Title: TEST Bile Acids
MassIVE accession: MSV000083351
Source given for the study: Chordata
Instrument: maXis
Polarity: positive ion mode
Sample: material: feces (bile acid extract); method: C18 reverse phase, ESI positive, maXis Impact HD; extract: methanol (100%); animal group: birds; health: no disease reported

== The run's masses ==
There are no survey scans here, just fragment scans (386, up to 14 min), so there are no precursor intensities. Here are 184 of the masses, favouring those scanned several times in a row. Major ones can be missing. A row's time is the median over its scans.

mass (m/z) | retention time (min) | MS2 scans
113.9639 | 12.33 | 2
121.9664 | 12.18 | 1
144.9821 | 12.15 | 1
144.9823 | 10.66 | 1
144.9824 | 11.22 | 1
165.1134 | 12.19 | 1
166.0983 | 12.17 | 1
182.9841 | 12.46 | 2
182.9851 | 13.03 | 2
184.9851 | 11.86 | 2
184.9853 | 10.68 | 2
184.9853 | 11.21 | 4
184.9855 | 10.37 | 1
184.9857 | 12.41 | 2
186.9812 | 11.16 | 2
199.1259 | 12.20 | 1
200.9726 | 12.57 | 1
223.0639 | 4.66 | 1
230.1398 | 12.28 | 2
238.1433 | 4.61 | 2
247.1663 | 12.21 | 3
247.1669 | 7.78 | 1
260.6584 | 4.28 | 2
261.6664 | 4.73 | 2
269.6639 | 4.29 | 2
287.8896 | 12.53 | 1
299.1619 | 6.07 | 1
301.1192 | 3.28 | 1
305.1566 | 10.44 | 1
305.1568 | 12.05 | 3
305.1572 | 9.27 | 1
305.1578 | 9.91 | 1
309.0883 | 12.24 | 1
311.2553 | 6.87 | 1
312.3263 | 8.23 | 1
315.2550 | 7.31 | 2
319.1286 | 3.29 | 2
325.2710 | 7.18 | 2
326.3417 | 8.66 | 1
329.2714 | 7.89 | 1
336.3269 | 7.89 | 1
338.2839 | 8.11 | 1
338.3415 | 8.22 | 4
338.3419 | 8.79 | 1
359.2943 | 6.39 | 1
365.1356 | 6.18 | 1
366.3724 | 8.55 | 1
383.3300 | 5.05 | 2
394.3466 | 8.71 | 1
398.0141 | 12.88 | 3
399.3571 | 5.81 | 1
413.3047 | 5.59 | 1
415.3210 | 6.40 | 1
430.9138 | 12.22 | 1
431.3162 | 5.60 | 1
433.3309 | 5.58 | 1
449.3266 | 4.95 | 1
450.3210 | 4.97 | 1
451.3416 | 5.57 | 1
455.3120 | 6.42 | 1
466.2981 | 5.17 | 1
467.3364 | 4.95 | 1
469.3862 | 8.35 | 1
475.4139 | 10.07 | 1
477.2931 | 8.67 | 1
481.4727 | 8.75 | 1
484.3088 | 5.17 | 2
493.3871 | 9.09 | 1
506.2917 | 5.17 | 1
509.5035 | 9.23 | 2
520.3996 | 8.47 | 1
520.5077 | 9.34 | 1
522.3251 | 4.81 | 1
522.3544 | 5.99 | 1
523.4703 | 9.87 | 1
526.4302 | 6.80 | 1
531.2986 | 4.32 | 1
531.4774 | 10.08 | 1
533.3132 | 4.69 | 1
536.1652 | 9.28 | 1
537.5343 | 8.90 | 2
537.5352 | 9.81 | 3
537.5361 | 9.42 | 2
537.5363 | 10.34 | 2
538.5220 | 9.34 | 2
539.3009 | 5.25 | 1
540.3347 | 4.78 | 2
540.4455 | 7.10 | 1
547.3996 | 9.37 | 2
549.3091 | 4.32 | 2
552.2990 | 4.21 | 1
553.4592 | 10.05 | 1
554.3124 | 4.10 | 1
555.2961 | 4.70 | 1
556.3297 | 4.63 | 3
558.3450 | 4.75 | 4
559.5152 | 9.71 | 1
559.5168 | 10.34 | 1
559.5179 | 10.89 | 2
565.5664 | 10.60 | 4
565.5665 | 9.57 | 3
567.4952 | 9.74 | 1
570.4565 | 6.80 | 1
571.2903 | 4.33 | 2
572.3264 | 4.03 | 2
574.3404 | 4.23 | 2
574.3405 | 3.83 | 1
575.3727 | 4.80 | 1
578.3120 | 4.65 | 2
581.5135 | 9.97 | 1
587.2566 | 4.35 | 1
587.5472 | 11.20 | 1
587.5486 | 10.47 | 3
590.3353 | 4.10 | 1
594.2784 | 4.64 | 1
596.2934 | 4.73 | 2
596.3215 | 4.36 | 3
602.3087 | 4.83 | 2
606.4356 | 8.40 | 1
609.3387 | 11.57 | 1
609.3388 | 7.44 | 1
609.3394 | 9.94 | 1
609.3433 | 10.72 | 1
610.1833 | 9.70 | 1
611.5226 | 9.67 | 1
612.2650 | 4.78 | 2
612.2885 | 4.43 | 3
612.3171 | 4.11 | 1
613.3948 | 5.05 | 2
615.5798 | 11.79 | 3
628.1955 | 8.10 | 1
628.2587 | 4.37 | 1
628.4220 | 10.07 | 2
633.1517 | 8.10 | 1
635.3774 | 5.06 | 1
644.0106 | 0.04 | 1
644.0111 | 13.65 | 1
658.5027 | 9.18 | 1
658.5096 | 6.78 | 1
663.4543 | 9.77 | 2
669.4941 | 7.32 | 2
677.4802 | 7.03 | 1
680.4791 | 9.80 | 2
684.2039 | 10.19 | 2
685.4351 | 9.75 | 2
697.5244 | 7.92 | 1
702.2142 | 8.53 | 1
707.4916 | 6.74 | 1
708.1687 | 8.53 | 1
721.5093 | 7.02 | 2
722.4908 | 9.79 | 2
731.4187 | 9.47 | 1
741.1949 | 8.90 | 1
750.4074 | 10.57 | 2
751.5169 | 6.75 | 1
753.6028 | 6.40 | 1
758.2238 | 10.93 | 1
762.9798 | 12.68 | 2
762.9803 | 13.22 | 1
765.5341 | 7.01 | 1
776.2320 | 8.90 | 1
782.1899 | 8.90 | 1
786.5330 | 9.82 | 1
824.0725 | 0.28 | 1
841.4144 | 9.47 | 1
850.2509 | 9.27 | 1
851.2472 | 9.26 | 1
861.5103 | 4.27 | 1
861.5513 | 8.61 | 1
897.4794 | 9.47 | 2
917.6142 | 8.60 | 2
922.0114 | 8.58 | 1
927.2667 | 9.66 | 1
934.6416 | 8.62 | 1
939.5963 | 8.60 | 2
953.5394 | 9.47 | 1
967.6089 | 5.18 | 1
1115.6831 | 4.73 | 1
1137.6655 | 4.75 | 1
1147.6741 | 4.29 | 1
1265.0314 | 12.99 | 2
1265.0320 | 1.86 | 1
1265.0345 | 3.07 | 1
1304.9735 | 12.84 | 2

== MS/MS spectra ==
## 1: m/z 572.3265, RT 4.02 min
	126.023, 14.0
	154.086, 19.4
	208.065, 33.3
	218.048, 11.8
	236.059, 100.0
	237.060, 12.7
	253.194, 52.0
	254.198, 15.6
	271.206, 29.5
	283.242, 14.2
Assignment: Likely formula C29H49NO8S ([M+H]+, ion C29H50NO8S+). Estimated probability 0.89. Likely class: Steroids and steroid derivatives.
Peak formulas, by exact mass: 126.023 = C2H8NO3S+; 154.086 = C8H12NO2+; 208.065 = C7H14NO4S+; 218.048 = C8H12NO4S+; 236.059 = C8H14NO5S+; 271.206 = C19H27O+; 283.242 = C21H31+

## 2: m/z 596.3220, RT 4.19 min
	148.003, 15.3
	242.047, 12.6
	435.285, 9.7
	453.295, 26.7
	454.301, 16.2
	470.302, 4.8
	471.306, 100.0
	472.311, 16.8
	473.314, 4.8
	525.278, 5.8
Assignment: Likely CC(CCC(O)C(C)C(=O)NCCS(=O)(=O)O)C1CCC2C3C(O)CC4CC(O)CCC4(C)C3CC(O)C12C or a close isomer (C29H51NO8S, [M+Na]+). Estimated probability 0.70.
Peak formulas, by exact mass: 242.047 = C10H12NO4S+; 471.306 = C27H44NaO5+ loss of C2H7NO3S

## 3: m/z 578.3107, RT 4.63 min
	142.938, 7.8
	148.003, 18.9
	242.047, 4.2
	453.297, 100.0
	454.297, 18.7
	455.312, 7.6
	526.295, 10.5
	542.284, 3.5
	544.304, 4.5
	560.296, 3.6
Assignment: Likely formula C29H49NO7S ([M+Na]+, ion C29H49NNaO7S+). Estimated probability 0.95. Likely class: Steroids and steroid derivatives.
Peak formulas, by exact mass: 242.047 = C8H13NNaO4S+; 453.297 = C27H42NaO4+ loss of C2H7NO3S; 455.312 = C27H44NaO4+ loss of C2H5NO3S
Possible structures for C29H49NO7S [M+Na]+ (probability): CC(CCCC(C)C1CCC2C3C(O)CC4CC(=O)CCC4(C)C3CC(O)C12C)C(=O)NCCS(=O)(=O)O (in silico), p=0.10; something else, p=0.90

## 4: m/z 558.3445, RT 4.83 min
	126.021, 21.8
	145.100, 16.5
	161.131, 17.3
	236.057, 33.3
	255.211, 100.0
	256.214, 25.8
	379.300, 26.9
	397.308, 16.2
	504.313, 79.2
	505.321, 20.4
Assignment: Likely formula C29H51NO7S ([M+H]+, ion C29H52NO7S+). Estimated probability 0.93. Likely class: Steroids and steroid derivatives.
Peak formulas, by exact mass: 126.021 = C2H8NO3S+; 255.211 = C19H27+; 379.300 = C27H39O+; 504.313 = C29H46NO4S+ loss of 3 H2O; 505.321 = C26H49O7S+ loss of C3H3N
Possible structures for C29H51NO7S [M+H]+ (probability): CC(CCC(O)C(C)C1CCC2C3CCC4CC(O)CCC4(C)C3CC(O)C12C)C(=O)NCCS(=O)(=O)O (in silico), p=0.08; CC(CCCC(C)C1CCC2C3C(O)CC4CC(O)CCC4(C)C3CC(O)C12C)C(=O)NCCS(=O)(=O)O, p=0.07; something else, p=0.85

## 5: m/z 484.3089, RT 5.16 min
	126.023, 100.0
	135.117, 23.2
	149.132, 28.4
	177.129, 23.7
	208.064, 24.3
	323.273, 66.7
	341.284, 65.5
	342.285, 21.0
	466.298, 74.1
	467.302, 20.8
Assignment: [M+H]+, C26H45NO5S, CC(CCC(=O)NCCS(=O)(=O)O)C1CCC2C3CCC4CC(O)CCC4(C)C3CCC12C, Taurolithocholic acid [level 2] Regioisomers cannot be ruled out by MS2. Compound class: Steroids and steroid derivatives.
Peak formulas, by exact mass: 126.023 = C2H8NO3S+; 135.117 = C10H15+; 149.132 = C11H17+; 208.064 = C7H14NO4S+ (piece *C(C)CCC(=O)NCCS(=O)(=O)O); 323.273 = C24H35+; 341.284 = C24H37O+; 466.298 = C26H44NO4S+ loss of H2O

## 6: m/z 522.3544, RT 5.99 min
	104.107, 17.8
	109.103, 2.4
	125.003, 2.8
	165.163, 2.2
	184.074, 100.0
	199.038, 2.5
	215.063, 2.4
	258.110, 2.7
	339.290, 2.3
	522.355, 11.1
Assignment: Level 3: LPC 18:1 | C26H52NO7P | [M+H]+. The chain is known only by its carbons and double bonds.
Peak formulas, by exact mass: 104.107 = C5H14NO+; 184.074 = C5H15NO4P+; 522.355 = C26H53NO7P+ (precursor)

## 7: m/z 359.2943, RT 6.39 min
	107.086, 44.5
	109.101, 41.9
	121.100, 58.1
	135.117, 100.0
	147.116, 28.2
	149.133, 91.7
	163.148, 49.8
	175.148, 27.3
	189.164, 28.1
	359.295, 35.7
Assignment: Tentatively Lithocholic acid, CC(CCC(=O)O)C1CCC2C3CCC4CC(O)CCC4(C)C3CCC12C or a related isomer (C24H40O3, [M+H-H2O]+). Estimated probability 0.54. Likely class: Steroids and steroid derivatives.
Peak formulas, by exact mass: 107.086 = C8H11+; 109.101 = C8H13+; 121.100 = C9H13+; 135.117 = C10H15+; 147.116 = C11H15+; 149.133 = C11H17+; 163.148 = C12H19+ loss of C12H20O2; 175.148 = C13H19+ loss of C11H20O2; 189.164 = C14H21+ loss of C10H18O2; 359.295 = C24H39O2+ (precursor)
Possible structures for C24H40O3 [M+H-H2O]+ (probability): Lithocholic acid, CC(CCC(=O)O)C1CCC2C3CCC4CC(O)CCC4(C)C3CCC12C, p=0.48; CC(CCC(=O)O)C1CCC2C3CCC4CCCC(O)C4(C)C3CCC12C, p=0.04; CC(CCC1CCC2C3CCC4CC(O)CCC4(C)C3CCC12C)C(=O)O, p=0.03; something else, p=0.45

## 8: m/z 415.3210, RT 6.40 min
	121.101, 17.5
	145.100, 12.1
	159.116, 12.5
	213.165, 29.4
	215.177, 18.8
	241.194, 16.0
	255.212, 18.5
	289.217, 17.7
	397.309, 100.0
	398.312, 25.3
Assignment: [M+H-2H2O]+, C27H46O5, CC(CCCC(C)C1CCC2C3C(O)CC4CC(O)CCC4(C)C3CC(O)C12C)C(=O)O, trihydroxycholestanoic acid [level 2].
Peak formulas, by exact mass: 121.101 = C9H13+; 213.165 = C16H21+; 241.194 = C18H25+ loss of C9H18O3; 289.217 = C19H29O2+ loss of C8H14O; 397.309 = C27H41O2+ loss of H2O

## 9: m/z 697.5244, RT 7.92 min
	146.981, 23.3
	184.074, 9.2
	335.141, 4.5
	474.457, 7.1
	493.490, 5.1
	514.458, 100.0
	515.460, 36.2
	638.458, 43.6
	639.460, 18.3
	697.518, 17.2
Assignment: [M+Na]+ of SM 32:1;O2, C37H75N2O6P. Estimated probability 0.94.
Peak formulas, by exact mass: 514.458 = C32H61NNaO2+ loss of C5H14NO4P; 697.518 = C37H75N2NaO6P+ (precursor)

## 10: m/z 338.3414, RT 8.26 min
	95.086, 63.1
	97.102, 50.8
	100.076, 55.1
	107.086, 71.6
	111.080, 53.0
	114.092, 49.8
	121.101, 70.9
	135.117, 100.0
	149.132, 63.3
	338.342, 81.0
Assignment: Likely formula C22H43NO ([M+H]+, ion C22H44NO+). Estimated probability 0.97. Likely class: Fatty Acyls.
Peak formulas, by exact mass: 95.086 = C7H11+; 97.102 = C7H13+; 100.076 = C5H10NO+; 107.086 = C8H11+; 111.080 = C7H11O+; 114.092 = C6H12NO+; 121.101 = C9H13+; 135.117 = C10H15+; 149.132 = C11H17+; 338.342 = C22H44NO+ (precursor)

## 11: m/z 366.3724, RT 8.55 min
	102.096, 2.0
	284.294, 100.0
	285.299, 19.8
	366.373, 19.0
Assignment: Likely N-cyclohexyloctadecanamide, CCCCCCCCCCCCCCCCCC(=O)NC1CCCCC1 or a close isomer (C24H47NO, [M+H]+). Estimated probability 0.78. Likely class: Fatty Acyls.
Peak formulas, by exact mass: 284.294 = C18H38NO+ loss of C6H10; 366.373 = C24H48NO+ (precursor)

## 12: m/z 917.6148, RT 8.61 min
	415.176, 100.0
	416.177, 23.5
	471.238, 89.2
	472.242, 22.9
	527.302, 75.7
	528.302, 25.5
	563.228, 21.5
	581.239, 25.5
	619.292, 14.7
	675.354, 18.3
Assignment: Tentatively CC(C)(C)c1cc(CCC(=O)OCC(CO)(COC(=O)CCc2cc(C(C)(C)C)c(O)c(C(C)(C)C)c2)COC(=O)CCc2cc(C(C)(C)C)c(O)c(C(C)(C)C)c2)cc(C(C)(C)C)c1O (C56H84O10, [M+H]+). Estimated probability 0.62.
Peak formulas, by exact mass: 415.176 = C23H27O7+; 471.238 = C27H35O7+; 527.302 = C31H43O7+; 563.228 = C32H35O9+; 581.239 = C32H37O10+; 675.354 = C40H51O9+
Possible structures for C56H84O10 [M+H]+ (probability): CC(C)(C)c1cc(CCC(=O)OCC(CO)(COC(=O)CCc2cc(C(C)(C)C)c(O)c(C(C)(C)C)c2)COC(=O)CCc2cc(C(C)(C)C)c(O)c(C(C)(C)C)c2)cc(C(C)(C)C)c1O, p=0.62; something else, p=0.38

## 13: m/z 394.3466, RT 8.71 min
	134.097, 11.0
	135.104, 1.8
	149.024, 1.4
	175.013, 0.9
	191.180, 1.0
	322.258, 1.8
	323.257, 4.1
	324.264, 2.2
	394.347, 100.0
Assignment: Tentatively DODPA, CC(C)(C)CC(C)(C)c1ccc(Nc2ccc(C(C)(C)CC(C)(C)C)cc2)cc1 or a related isomer (C28H43N, [M+H]+). Estimated probability 0.55. Likely class: Benzene and substituted derivatives. This scan alone may not settle the call.
Peak formulas, by exact mass: 134.097 = C9H12N+; 135.104 = C9H13N+•; 394.347 = C28H44N+ (precursor)
Possible structures for C28H43N [M+H]+ (probability): DODPA, CC(C)(C)CC(C)(C)c1ccc(Nc2ccc(C(C)(C)CC(C)(C)C)cc2)cc1, p=0.43; CCCCCC(C)(C)c1ccc(Nc2ccc(C(C)(C)CCCCC)cc2)cc1, p=0.14; CCC(C)(C)C(C)(C)c1ccc(Nc2ccc(C(C)(C)C(C)(C)CC)cc2)cc1, p=0.06; CC(C)CCC(C)(C)c1ccc(Nc2ccc(C(C)(C)CC(C)(C)C)cc2)cc1, p=0.03; something else, p=0.34

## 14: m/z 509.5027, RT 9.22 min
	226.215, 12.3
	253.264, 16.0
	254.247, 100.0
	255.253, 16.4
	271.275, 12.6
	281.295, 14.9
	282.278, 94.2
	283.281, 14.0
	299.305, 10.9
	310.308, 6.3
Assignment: Tentatively N-[2-(tetradecanoylamino)ethyl]hexadecanamide, CCCCCCCCCCCCCCCC(=O)NCCNC(=O)CCCCCCCCCCCCC or a related isomer (C32H64N2O2, [M+H]+). Estimated probability 0.50. Likely class: Fatty Acyls.
Peak formulas, by exact mass: 253.264 = C16H33N2+; 254.247 = C16H32NO+; 271.275 = C16H35N2O+; 281.295 = C18H37N2+; 282.278 = C18H36NO+; 299.305 = C18H39N2O+

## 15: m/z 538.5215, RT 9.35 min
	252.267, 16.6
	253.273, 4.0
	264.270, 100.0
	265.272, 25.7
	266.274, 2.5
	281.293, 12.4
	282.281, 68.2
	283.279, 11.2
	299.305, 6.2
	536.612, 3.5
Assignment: Cer 18:1;O2/16:0, C34H67NO3, [M+H]+; ceramide by its class-specific fragments. Double-bond positions are not determined.

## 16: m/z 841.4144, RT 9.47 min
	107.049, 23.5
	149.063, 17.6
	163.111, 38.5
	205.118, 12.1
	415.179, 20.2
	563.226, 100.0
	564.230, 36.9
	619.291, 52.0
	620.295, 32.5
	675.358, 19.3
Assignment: Tentatively CC(C)(C)c1cc(CCC(=O)OCC(COC(=O)CCc2ccc(O)cc2)(COC(=O)CCc2ccc(O)cc2)COC(=O)CCc2ccc(O)cc2)cc(C(C)(C)C)c1O (C49H60O12, [M+H]+). Estimated probability 0.64. Likely class: Carboxylic acids and derivatives.
Peak formulas, by exact mass: 107.049 = C7H7O+; 163.111 = C11H15O+; 563.226 = C32H35O9+; 619.291 = C36H43O9+
Possible structures for C49H60O12 [M+H]+ (probability): CC(C)(C)c1cc(CCC(=O)OCC(COC(=O)CCc2ccc(O)cc2)(COC(=O)CCc2ccc(O)cc2)COC(=O)CCc2ccc(O)cc2)cc(C(C)(C)C)c1O, p=0.64; something else, p=0.36

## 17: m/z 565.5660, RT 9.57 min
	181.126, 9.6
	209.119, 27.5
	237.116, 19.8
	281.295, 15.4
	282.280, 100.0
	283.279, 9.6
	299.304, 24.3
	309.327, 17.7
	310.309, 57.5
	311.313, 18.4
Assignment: Likely N-[2-(hexadecanoylamino)ethyl]octadecanamide, CCCCCCCCCCCCCCCCCC(=O)NCCNC(=O)CCCCCCCCCCCCCCC or a close isomer (C36H72N2O2, [M+H]+).

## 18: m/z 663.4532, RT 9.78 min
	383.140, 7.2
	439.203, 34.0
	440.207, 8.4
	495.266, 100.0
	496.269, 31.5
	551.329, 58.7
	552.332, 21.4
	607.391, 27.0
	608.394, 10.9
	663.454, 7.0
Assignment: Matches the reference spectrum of Tris(2,4-di-tert-butylphenyl)phosphate. Formula C42H63O4P, ion [M+H]+, structure CC(C)(C)c1ccc(OP(=O)(Oc2ccc(C(C)(C)C)cc2C(C)(C)C)Oc2ccc(C(C)(C)C)cc2C(C)(C)C)c(C(C)(C)C)c1. A positional isomer or stereoisomer could give the same spectrum.
Peak formulas, by exact mass: 383.140 = C22H24O4P+; 439.203 = C26H32O4P+; 495.266 = C30H40O4P+ loss of C12H24; 551.329 = C34H48O4P+ loss of C8H16; 607.391 = C38H56O4P+ loss of C4H8; 663.454 = C42H64O4P+ (precursor)

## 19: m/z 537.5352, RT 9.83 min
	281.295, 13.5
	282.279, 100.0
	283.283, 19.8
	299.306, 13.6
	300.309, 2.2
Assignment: Tentatively N-[2-(hexadecanoylamino)ethyl]hexadecanamide, CCCCCCCCCCCCCCCC(=O)NCCNC(=O)CCCCCCCCCCCCCCC or a related isomer (C34H68N2O2, [M+H]+). Estimated probability 0.50. Likely class: Fatty Acyls.
Peak formulas, by exact mass: 281.295 = C18H37N2+; 282.279 = C18H36NO+; 299.306 = C18H39N2O+

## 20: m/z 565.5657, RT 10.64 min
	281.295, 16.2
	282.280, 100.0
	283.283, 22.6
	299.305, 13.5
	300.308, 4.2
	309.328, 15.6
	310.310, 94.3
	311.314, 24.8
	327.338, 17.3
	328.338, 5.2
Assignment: Likely N-[2-(hexadecanoylamino)ethyl]octadecanamide, CCCCCCCCCCCCCCCCCC(=O)NCCNC(=O)CCCCCCCCCCCCCCC or a close isomer (C36H72N2O2, [M+H]+). Estimated probability 0.73. Likely class: Fatty Acyls.
Peak formulas, by exact mass: 281.295 = C18H37N2+; 282.280 = C18H36NO+; 299.305 = C18H39N2O+; 310.310 = C20H40NO+; 327.338 = C20H43N2O+

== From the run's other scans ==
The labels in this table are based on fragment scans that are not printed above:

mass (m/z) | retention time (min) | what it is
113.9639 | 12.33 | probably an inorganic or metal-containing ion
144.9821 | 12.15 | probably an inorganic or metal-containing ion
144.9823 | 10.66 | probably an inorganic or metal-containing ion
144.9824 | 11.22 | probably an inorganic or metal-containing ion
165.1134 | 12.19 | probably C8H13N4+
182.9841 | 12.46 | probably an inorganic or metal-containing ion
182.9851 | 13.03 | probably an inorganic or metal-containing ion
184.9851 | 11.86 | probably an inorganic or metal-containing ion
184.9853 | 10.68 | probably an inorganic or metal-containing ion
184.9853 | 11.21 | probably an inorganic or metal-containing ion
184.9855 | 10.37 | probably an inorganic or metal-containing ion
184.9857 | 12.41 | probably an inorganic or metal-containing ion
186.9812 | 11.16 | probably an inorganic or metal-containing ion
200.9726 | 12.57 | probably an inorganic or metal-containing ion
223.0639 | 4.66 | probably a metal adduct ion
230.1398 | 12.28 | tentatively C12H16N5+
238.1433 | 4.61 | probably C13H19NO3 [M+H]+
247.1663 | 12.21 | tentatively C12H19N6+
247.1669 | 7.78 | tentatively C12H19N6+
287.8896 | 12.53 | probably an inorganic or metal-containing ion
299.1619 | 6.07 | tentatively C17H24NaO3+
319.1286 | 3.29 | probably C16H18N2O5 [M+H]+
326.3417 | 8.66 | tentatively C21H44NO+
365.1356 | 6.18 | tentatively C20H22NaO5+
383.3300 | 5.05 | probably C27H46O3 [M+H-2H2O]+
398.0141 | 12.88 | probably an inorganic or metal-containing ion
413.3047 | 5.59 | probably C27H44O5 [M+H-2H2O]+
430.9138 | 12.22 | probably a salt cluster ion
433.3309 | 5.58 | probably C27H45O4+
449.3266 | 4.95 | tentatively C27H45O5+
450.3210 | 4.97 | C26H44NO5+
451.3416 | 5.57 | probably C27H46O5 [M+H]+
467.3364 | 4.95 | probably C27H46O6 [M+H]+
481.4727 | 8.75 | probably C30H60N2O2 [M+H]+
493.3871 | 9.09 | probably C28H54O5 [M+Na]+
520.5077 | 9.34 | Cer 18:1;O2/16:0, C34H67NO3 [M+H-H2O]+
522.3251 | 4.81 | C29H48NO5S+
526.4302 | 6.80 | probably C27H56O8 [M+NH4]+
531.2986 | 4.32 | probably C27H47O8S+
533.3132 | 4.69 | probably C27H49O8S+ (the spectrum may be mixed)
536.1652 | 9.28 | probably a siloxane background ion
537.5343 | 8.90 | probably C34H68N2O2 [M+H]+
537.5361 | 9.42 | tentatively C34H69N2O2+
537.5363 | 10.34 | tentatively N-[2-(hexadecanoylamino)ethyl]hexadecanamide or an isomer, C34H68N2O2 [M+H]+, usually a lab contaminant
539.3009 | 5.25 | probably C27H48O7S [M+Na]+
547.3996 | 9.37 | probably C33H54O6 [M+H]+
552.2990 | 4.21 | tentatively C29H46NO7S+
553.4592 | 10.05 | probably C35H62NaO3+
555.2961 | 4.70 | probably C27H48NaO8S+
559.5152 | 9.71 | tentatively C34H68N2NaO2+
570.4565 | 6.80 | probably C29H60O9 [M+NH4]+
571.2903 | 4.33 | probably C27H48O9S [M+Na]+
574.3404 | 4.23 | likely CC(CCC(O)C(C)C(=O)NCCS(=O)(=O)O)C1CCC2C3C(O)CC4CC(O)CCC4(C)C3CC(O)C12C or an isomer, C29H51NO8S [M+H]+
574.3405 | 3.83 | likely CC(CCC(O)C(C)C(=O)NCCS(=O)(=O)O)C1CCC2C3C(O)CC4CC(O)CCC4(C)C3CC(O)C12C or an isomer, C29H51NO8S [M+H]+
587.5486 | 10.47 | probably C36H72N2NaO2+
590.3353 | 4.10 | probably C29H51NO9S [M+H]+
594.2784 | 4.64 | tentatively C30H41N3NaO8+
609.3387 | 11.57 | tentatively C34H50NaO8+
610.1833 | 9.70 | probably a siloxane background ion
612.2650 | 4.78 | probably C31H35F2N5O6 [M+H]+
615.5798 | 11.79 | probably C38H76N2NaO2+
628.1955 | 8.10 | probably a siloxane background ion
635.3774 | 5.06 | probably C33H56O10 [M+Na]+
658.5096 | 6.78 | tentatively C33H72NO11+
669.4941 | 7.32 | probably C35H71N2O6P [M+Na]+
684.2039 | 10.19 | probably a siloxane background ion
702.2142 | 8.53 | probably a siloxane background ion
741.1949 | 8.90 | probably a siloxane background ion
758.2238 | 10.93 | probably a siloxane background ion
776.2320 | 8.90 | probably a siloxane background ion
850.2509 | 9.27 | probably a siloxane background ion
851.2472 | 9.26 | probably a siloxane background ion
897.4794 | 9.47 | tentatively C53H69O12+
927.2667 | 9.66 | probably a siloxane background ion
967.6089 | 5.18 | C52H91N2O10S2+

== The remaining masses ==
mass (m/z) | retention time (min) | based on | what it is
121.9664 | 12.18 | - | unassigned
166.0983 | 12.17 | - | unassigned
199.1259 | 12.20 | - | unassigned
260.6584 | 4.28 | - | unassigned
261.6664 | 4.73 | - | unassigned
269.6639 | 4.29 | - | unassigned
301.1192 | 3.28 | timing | probably [M+H-H2O]+ of the molecule that gives 319.1286 (C16H18N2O5)
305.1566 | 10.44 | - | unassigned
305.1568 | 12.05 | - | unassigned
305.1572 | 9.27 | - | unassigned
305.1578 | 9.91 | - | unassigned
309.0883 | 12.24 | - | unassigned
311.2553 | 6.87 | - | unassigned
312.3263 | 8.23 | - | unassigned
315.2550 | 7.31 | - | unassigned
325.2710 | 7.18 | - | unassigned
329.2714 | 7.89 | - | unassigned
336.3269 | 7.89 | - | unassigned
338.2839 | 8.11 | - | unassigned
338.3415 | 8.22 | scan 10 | probably C22H43NO [M+H]+
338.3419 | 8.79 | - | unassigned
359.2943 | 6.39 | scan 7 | tentatively Lithocholic acid or an isomer, C24H40O3 [M+H-H2O]+
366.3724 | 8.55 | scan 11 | likely N-cyclohexyloctadecanamide or an isomer, C24H47NO [M+H]+, usually a lab contaminant
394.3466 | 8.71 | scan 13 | tentatively DODPA or an isomer, C28H43N [M+H]+, usually a lab contaminant
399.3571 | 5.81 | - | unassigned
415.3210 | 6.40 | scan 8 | putatively trihydroxycholestanoic acid, C27H46O5 [M+H-2H2O]+
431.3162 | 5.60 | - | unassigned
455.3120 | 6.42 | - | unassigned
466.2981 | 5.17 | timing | probably [M+H-H2O]+ of the molecule that gives 484.3088 (putatively Taurolithocholic acid)
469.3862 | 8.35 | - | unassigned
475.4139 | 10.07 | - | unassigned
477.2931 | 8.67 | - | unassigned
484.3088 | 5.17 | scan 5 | putatively Taurolithocholic acid, C26H45NO5S [M+H]+
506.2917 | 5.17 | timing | probably [M+Na]+ of the molecule that gives 484.3088 (putatively Taurolithocholic acid)
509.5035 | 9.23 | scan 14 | tentatively N-[2-(tetradecanoylamino)ethyl]hexadecanamide or an isomer, C32H64N2O2 [M+H]+, usually a lab contaminant
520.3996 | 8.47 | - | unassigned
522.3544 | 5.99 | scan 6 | LPC 18:1, C26H52NO7P [M+H]+
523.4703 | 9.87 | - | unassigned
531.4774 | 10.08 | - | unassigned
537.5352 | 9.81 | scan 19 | tentatively N-[2-(hexadecanoylamino)ethyl]hexadecanamide or an isomer, C34H68N2O2 [M+H]+, usually a lab contaminant
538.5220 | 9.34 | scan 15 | Cer 18:1;O2/16:0, C34H67NO3 [M+H]+
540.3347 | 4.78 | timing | probably [M+H-H2O]+ of the molecule that gives 558.3450 (C29H51NO7S)
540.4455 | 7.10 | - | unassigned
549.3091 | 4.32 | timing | probably [M+H]+ of the molecule that gives 571.2903 (C27H48O9S)
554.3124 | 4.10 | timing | probably [M+H-2H2O]+ of the molecule that gives 590.3353 (C29H51NO9S)
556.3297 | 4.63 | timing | probably [M+H]+ of the molecule that gives 578.3120 (C29H49NO7S)
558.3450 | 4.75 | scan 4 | probably C29H51NO7S [M+H]+
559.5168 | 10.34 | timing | probably [M+Na]+ of the molecule that gives 537.5363 (tentatively N-[2-(hexadecanoylamino)ethyl]hexadecanamide or an isomer), usually a lab contaminant
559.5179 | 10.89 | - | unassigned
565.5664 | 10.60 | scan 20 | likely N-[2-(hexadecanoylamino)ethyl]octadecanamide or an isomer, C36H72N2O2 [M+H]+, usually a lab contaminant
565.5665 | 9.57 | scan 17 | likely N-[2-(hexadecanoylamino)ethyl]octadecanamide or an isomer, C36H72N2O2 [M+H]+, usually a lab contaminant
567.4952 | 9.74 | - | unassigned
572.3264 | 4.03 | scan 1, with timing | probably [M+H-H2O]+ of the molecule that gives 590.3353 (C29H51NO9S)
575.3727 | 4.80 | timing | probably [M+NH4]+ of the molecule that gives 558.3450 (C29H51NO7S)
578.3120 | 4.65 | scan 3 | probably C29H49NO7S [M+Na]+
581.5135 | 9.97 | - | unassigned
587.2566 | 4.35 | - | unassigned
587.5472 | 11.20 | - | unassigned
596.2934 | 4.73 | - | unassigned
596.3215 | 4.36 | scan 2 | likely CC(CCC(O)C(C)C(=O)NCCS(=O)(=O)O)C1CCC2C3C(O)CC4CC(O)CCC4(C)C3CC(O)C12C or an isomer, C29H51NO8S [M+Na]+
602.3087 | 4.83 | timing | probably [M+2Na-H]+ of the molecule that gives 558.3450 (C29H51NO7S)
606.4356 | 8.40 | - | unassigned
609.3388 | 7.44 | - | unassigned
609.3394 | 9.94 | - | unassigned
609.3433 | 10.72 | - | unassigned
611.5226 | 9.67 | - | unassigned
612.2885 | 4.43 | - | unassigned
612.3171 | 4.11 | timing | probably [M+Na]+ of the molecule that gives 590.3353 (C29H51NO9S)
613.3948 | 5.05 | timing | probably [M+H]+ of the molecule that gives 635.3774 (C33H56O10)
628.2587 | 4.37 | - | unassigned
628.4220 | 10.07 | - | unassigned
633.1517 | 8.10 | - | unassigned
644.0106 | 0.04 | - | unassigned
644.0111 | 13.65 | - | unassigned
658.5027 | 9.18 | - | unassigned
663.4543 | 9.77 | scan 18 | putatively Tris(2,4-di-tert-butylphenyl)phosphate, C42H63O4P [M+H]+, usually a lab contaminant
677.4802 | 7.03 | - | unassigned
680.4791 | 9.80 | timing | probably [M+NH4]+ of the molecule that gives 663.4543 (putatively Tris(2,4-di-tert-butylphenyl)phosphate), usually a lab contaminant
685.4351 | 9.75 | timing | probably [M+Na]+ of the molecule that gives 663.4543 (putatively Tris(2,4-di-tert-butylphenyl)phosphate), usually a lab contaminant
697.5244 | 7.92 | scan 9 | SM 32:1;O2, C37H75N2O6P [M+Na]+
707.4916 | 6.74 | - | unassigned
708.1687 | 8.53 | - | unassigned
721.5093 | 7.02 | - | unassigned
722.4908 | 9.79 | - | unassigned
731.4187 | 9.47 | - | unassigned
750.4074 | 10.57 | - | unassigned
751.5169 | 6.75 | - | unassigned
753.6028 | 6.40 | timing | probably [2M+H]+ of the molecule that gives 359.2943 (tentatively Lithocholic acid or an isomer)
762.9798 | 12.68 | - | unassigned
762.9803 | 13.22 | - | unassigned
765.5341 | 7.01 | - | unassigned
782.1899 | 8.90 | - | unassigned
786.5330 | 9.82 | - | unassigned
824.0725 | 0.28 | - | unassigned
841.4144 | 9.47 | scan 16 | tentatively CC(C)(C)c1cc(CCC(=O)OCC(COC(=O)CCc2ccc(O)cc2)(COC(=O)CCc2ccc(O)cc2)COC(=O)CCc2ccc(O)cc2)cc(C(C)(C)C)c1O, C49H60O12 [M+H]+, usually a lab contaminant
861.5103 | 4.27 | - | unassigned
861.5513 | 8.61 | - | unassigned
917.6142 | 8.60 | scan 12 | tentatively CC(C)(C)c1cc(CCC(=O)OCC(CO)(COC(=O)CCc2cc(C(C)(C)C)c(O)c(C(C)(C)C)c2)COC(=O)CCc2cc(C(C)(C)C)c(O)c(C(C)(C)C)c2)cc(C(C)(C)C)c1O, C56H84O10 [M+H]+, usually a lab contaminant
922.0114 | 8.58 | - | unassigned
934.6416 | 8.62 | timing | probably [M+NH4]+ of the molecule that gives 917.6142 (C56H84O10), usually a lab contaminant
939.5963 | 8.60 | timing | probably [M+Na]+ of the molecule that gives 917.6142 (C56H84O10), usually a lab contaminant
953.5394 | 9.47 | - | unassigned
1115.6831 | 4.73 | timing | probably [2M+H]+ of the molecule that gives 558.3450 (C29H51NO7S)
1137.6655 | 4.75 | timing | probably [2M+Na]+ of the molecule that gives 558.3450 (C29H51NO7S)
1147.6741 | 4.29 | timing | probably [2M+H]+ of the molecule that gives 596.3215 (C29H51NO8S)
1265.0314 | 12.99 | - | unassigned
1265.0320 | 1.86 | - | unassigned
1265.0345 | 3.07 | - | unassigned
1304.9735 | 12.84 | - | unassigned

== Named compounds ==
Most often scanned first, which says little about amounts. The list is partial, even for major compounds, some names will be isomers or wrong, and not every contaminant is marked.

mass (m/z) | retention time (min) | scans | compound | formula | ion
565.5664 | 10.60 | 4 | likely N-[2-(hexadecanoylamino)ethyl]octadecanamide or an isomer, usually a lab contaminant | C36H72N2O2 | [M+H]+
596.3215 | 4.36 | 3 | likely CC(CCC(O)C(C)C(=O)NCCS(=O)(=O)O)C1CCC2C3C(O)CC4CC(O)CCC4(C)C3CC(O)C12C or an isomer | C29H51NO8S | [M+Na]+
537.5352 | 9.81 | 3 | tentatively N-[2-(hexadecanoylamino)ethyl]hexadecanamide or an isomer, usually a lab contaminant | C34H68N2O2 | [M+H]+
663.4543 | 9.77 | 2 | putatively Tris(2,4-di-tert-butylphenyl)phosphate, usually a lab contaminant | C42H63O4P | [M+H]+
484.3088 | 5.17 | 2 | putatively Taurolithocholic acid | C26H45NO5S | [M+H]+
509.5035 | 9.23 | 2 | tentatively N-[2-(tetradecanoylamino)ethyl]hexadecanamide or an isomer, usually a lab contaminant | C32H64N2O2 | [M+H]+
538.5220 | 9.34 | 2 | Cer 18:1;O2/16:0 | C34H67NO3 | [M+H]+
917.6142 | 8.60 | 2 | tentatively CC(C)(C)c1cc(CCC(=O)OCC(CO)(COC(=O)CCc2cc(C(C)(C)C)c(O)c(C(C)(C)C)c2)COC(=O)CCc2cc(C(C)(C)C)c(O)c(C(C)(C)C)c2)cc(C(C)(C)C)c1O, usually a lab contaminant | C56H84O10 | [M+H]+
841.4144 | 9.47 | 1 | tentatively CC(C)(C)c1cc(CCC(=O)OCC(COC(=O)CCc2ccc(O)cc2)(COC(=O)CCc2ccc(O)cc2)COC(=O)CCc2ccc(O)cc2)cc(C(C)(C)C)c1O, usually a lab contaminant | C49H60O12 | [M+H]+
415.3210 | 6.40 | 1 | putatively trihydroxycholestanoic acid | C27H46O5 | [M+H-2H2O]+
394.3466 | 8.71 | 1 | tentatively DODPA or an isomer, usually a lab contaminant | C28H43N | [M+H]+
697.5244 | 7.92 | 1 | SM 32:1;O2 | C37H75N2O6P | [M+Na]+
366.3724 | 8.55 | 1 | likely N-cyclohexyloctadecanamide or an isomer, usually a lab contaminant | C24H47NO | [M+H]+
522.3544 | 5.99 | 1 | LPC 18:1 | C26H52NO7P | [M+H]+
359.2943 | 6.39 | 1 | tentatively Lithocholic acid or an isomer | C24H40O3 | [M+H-H2O]+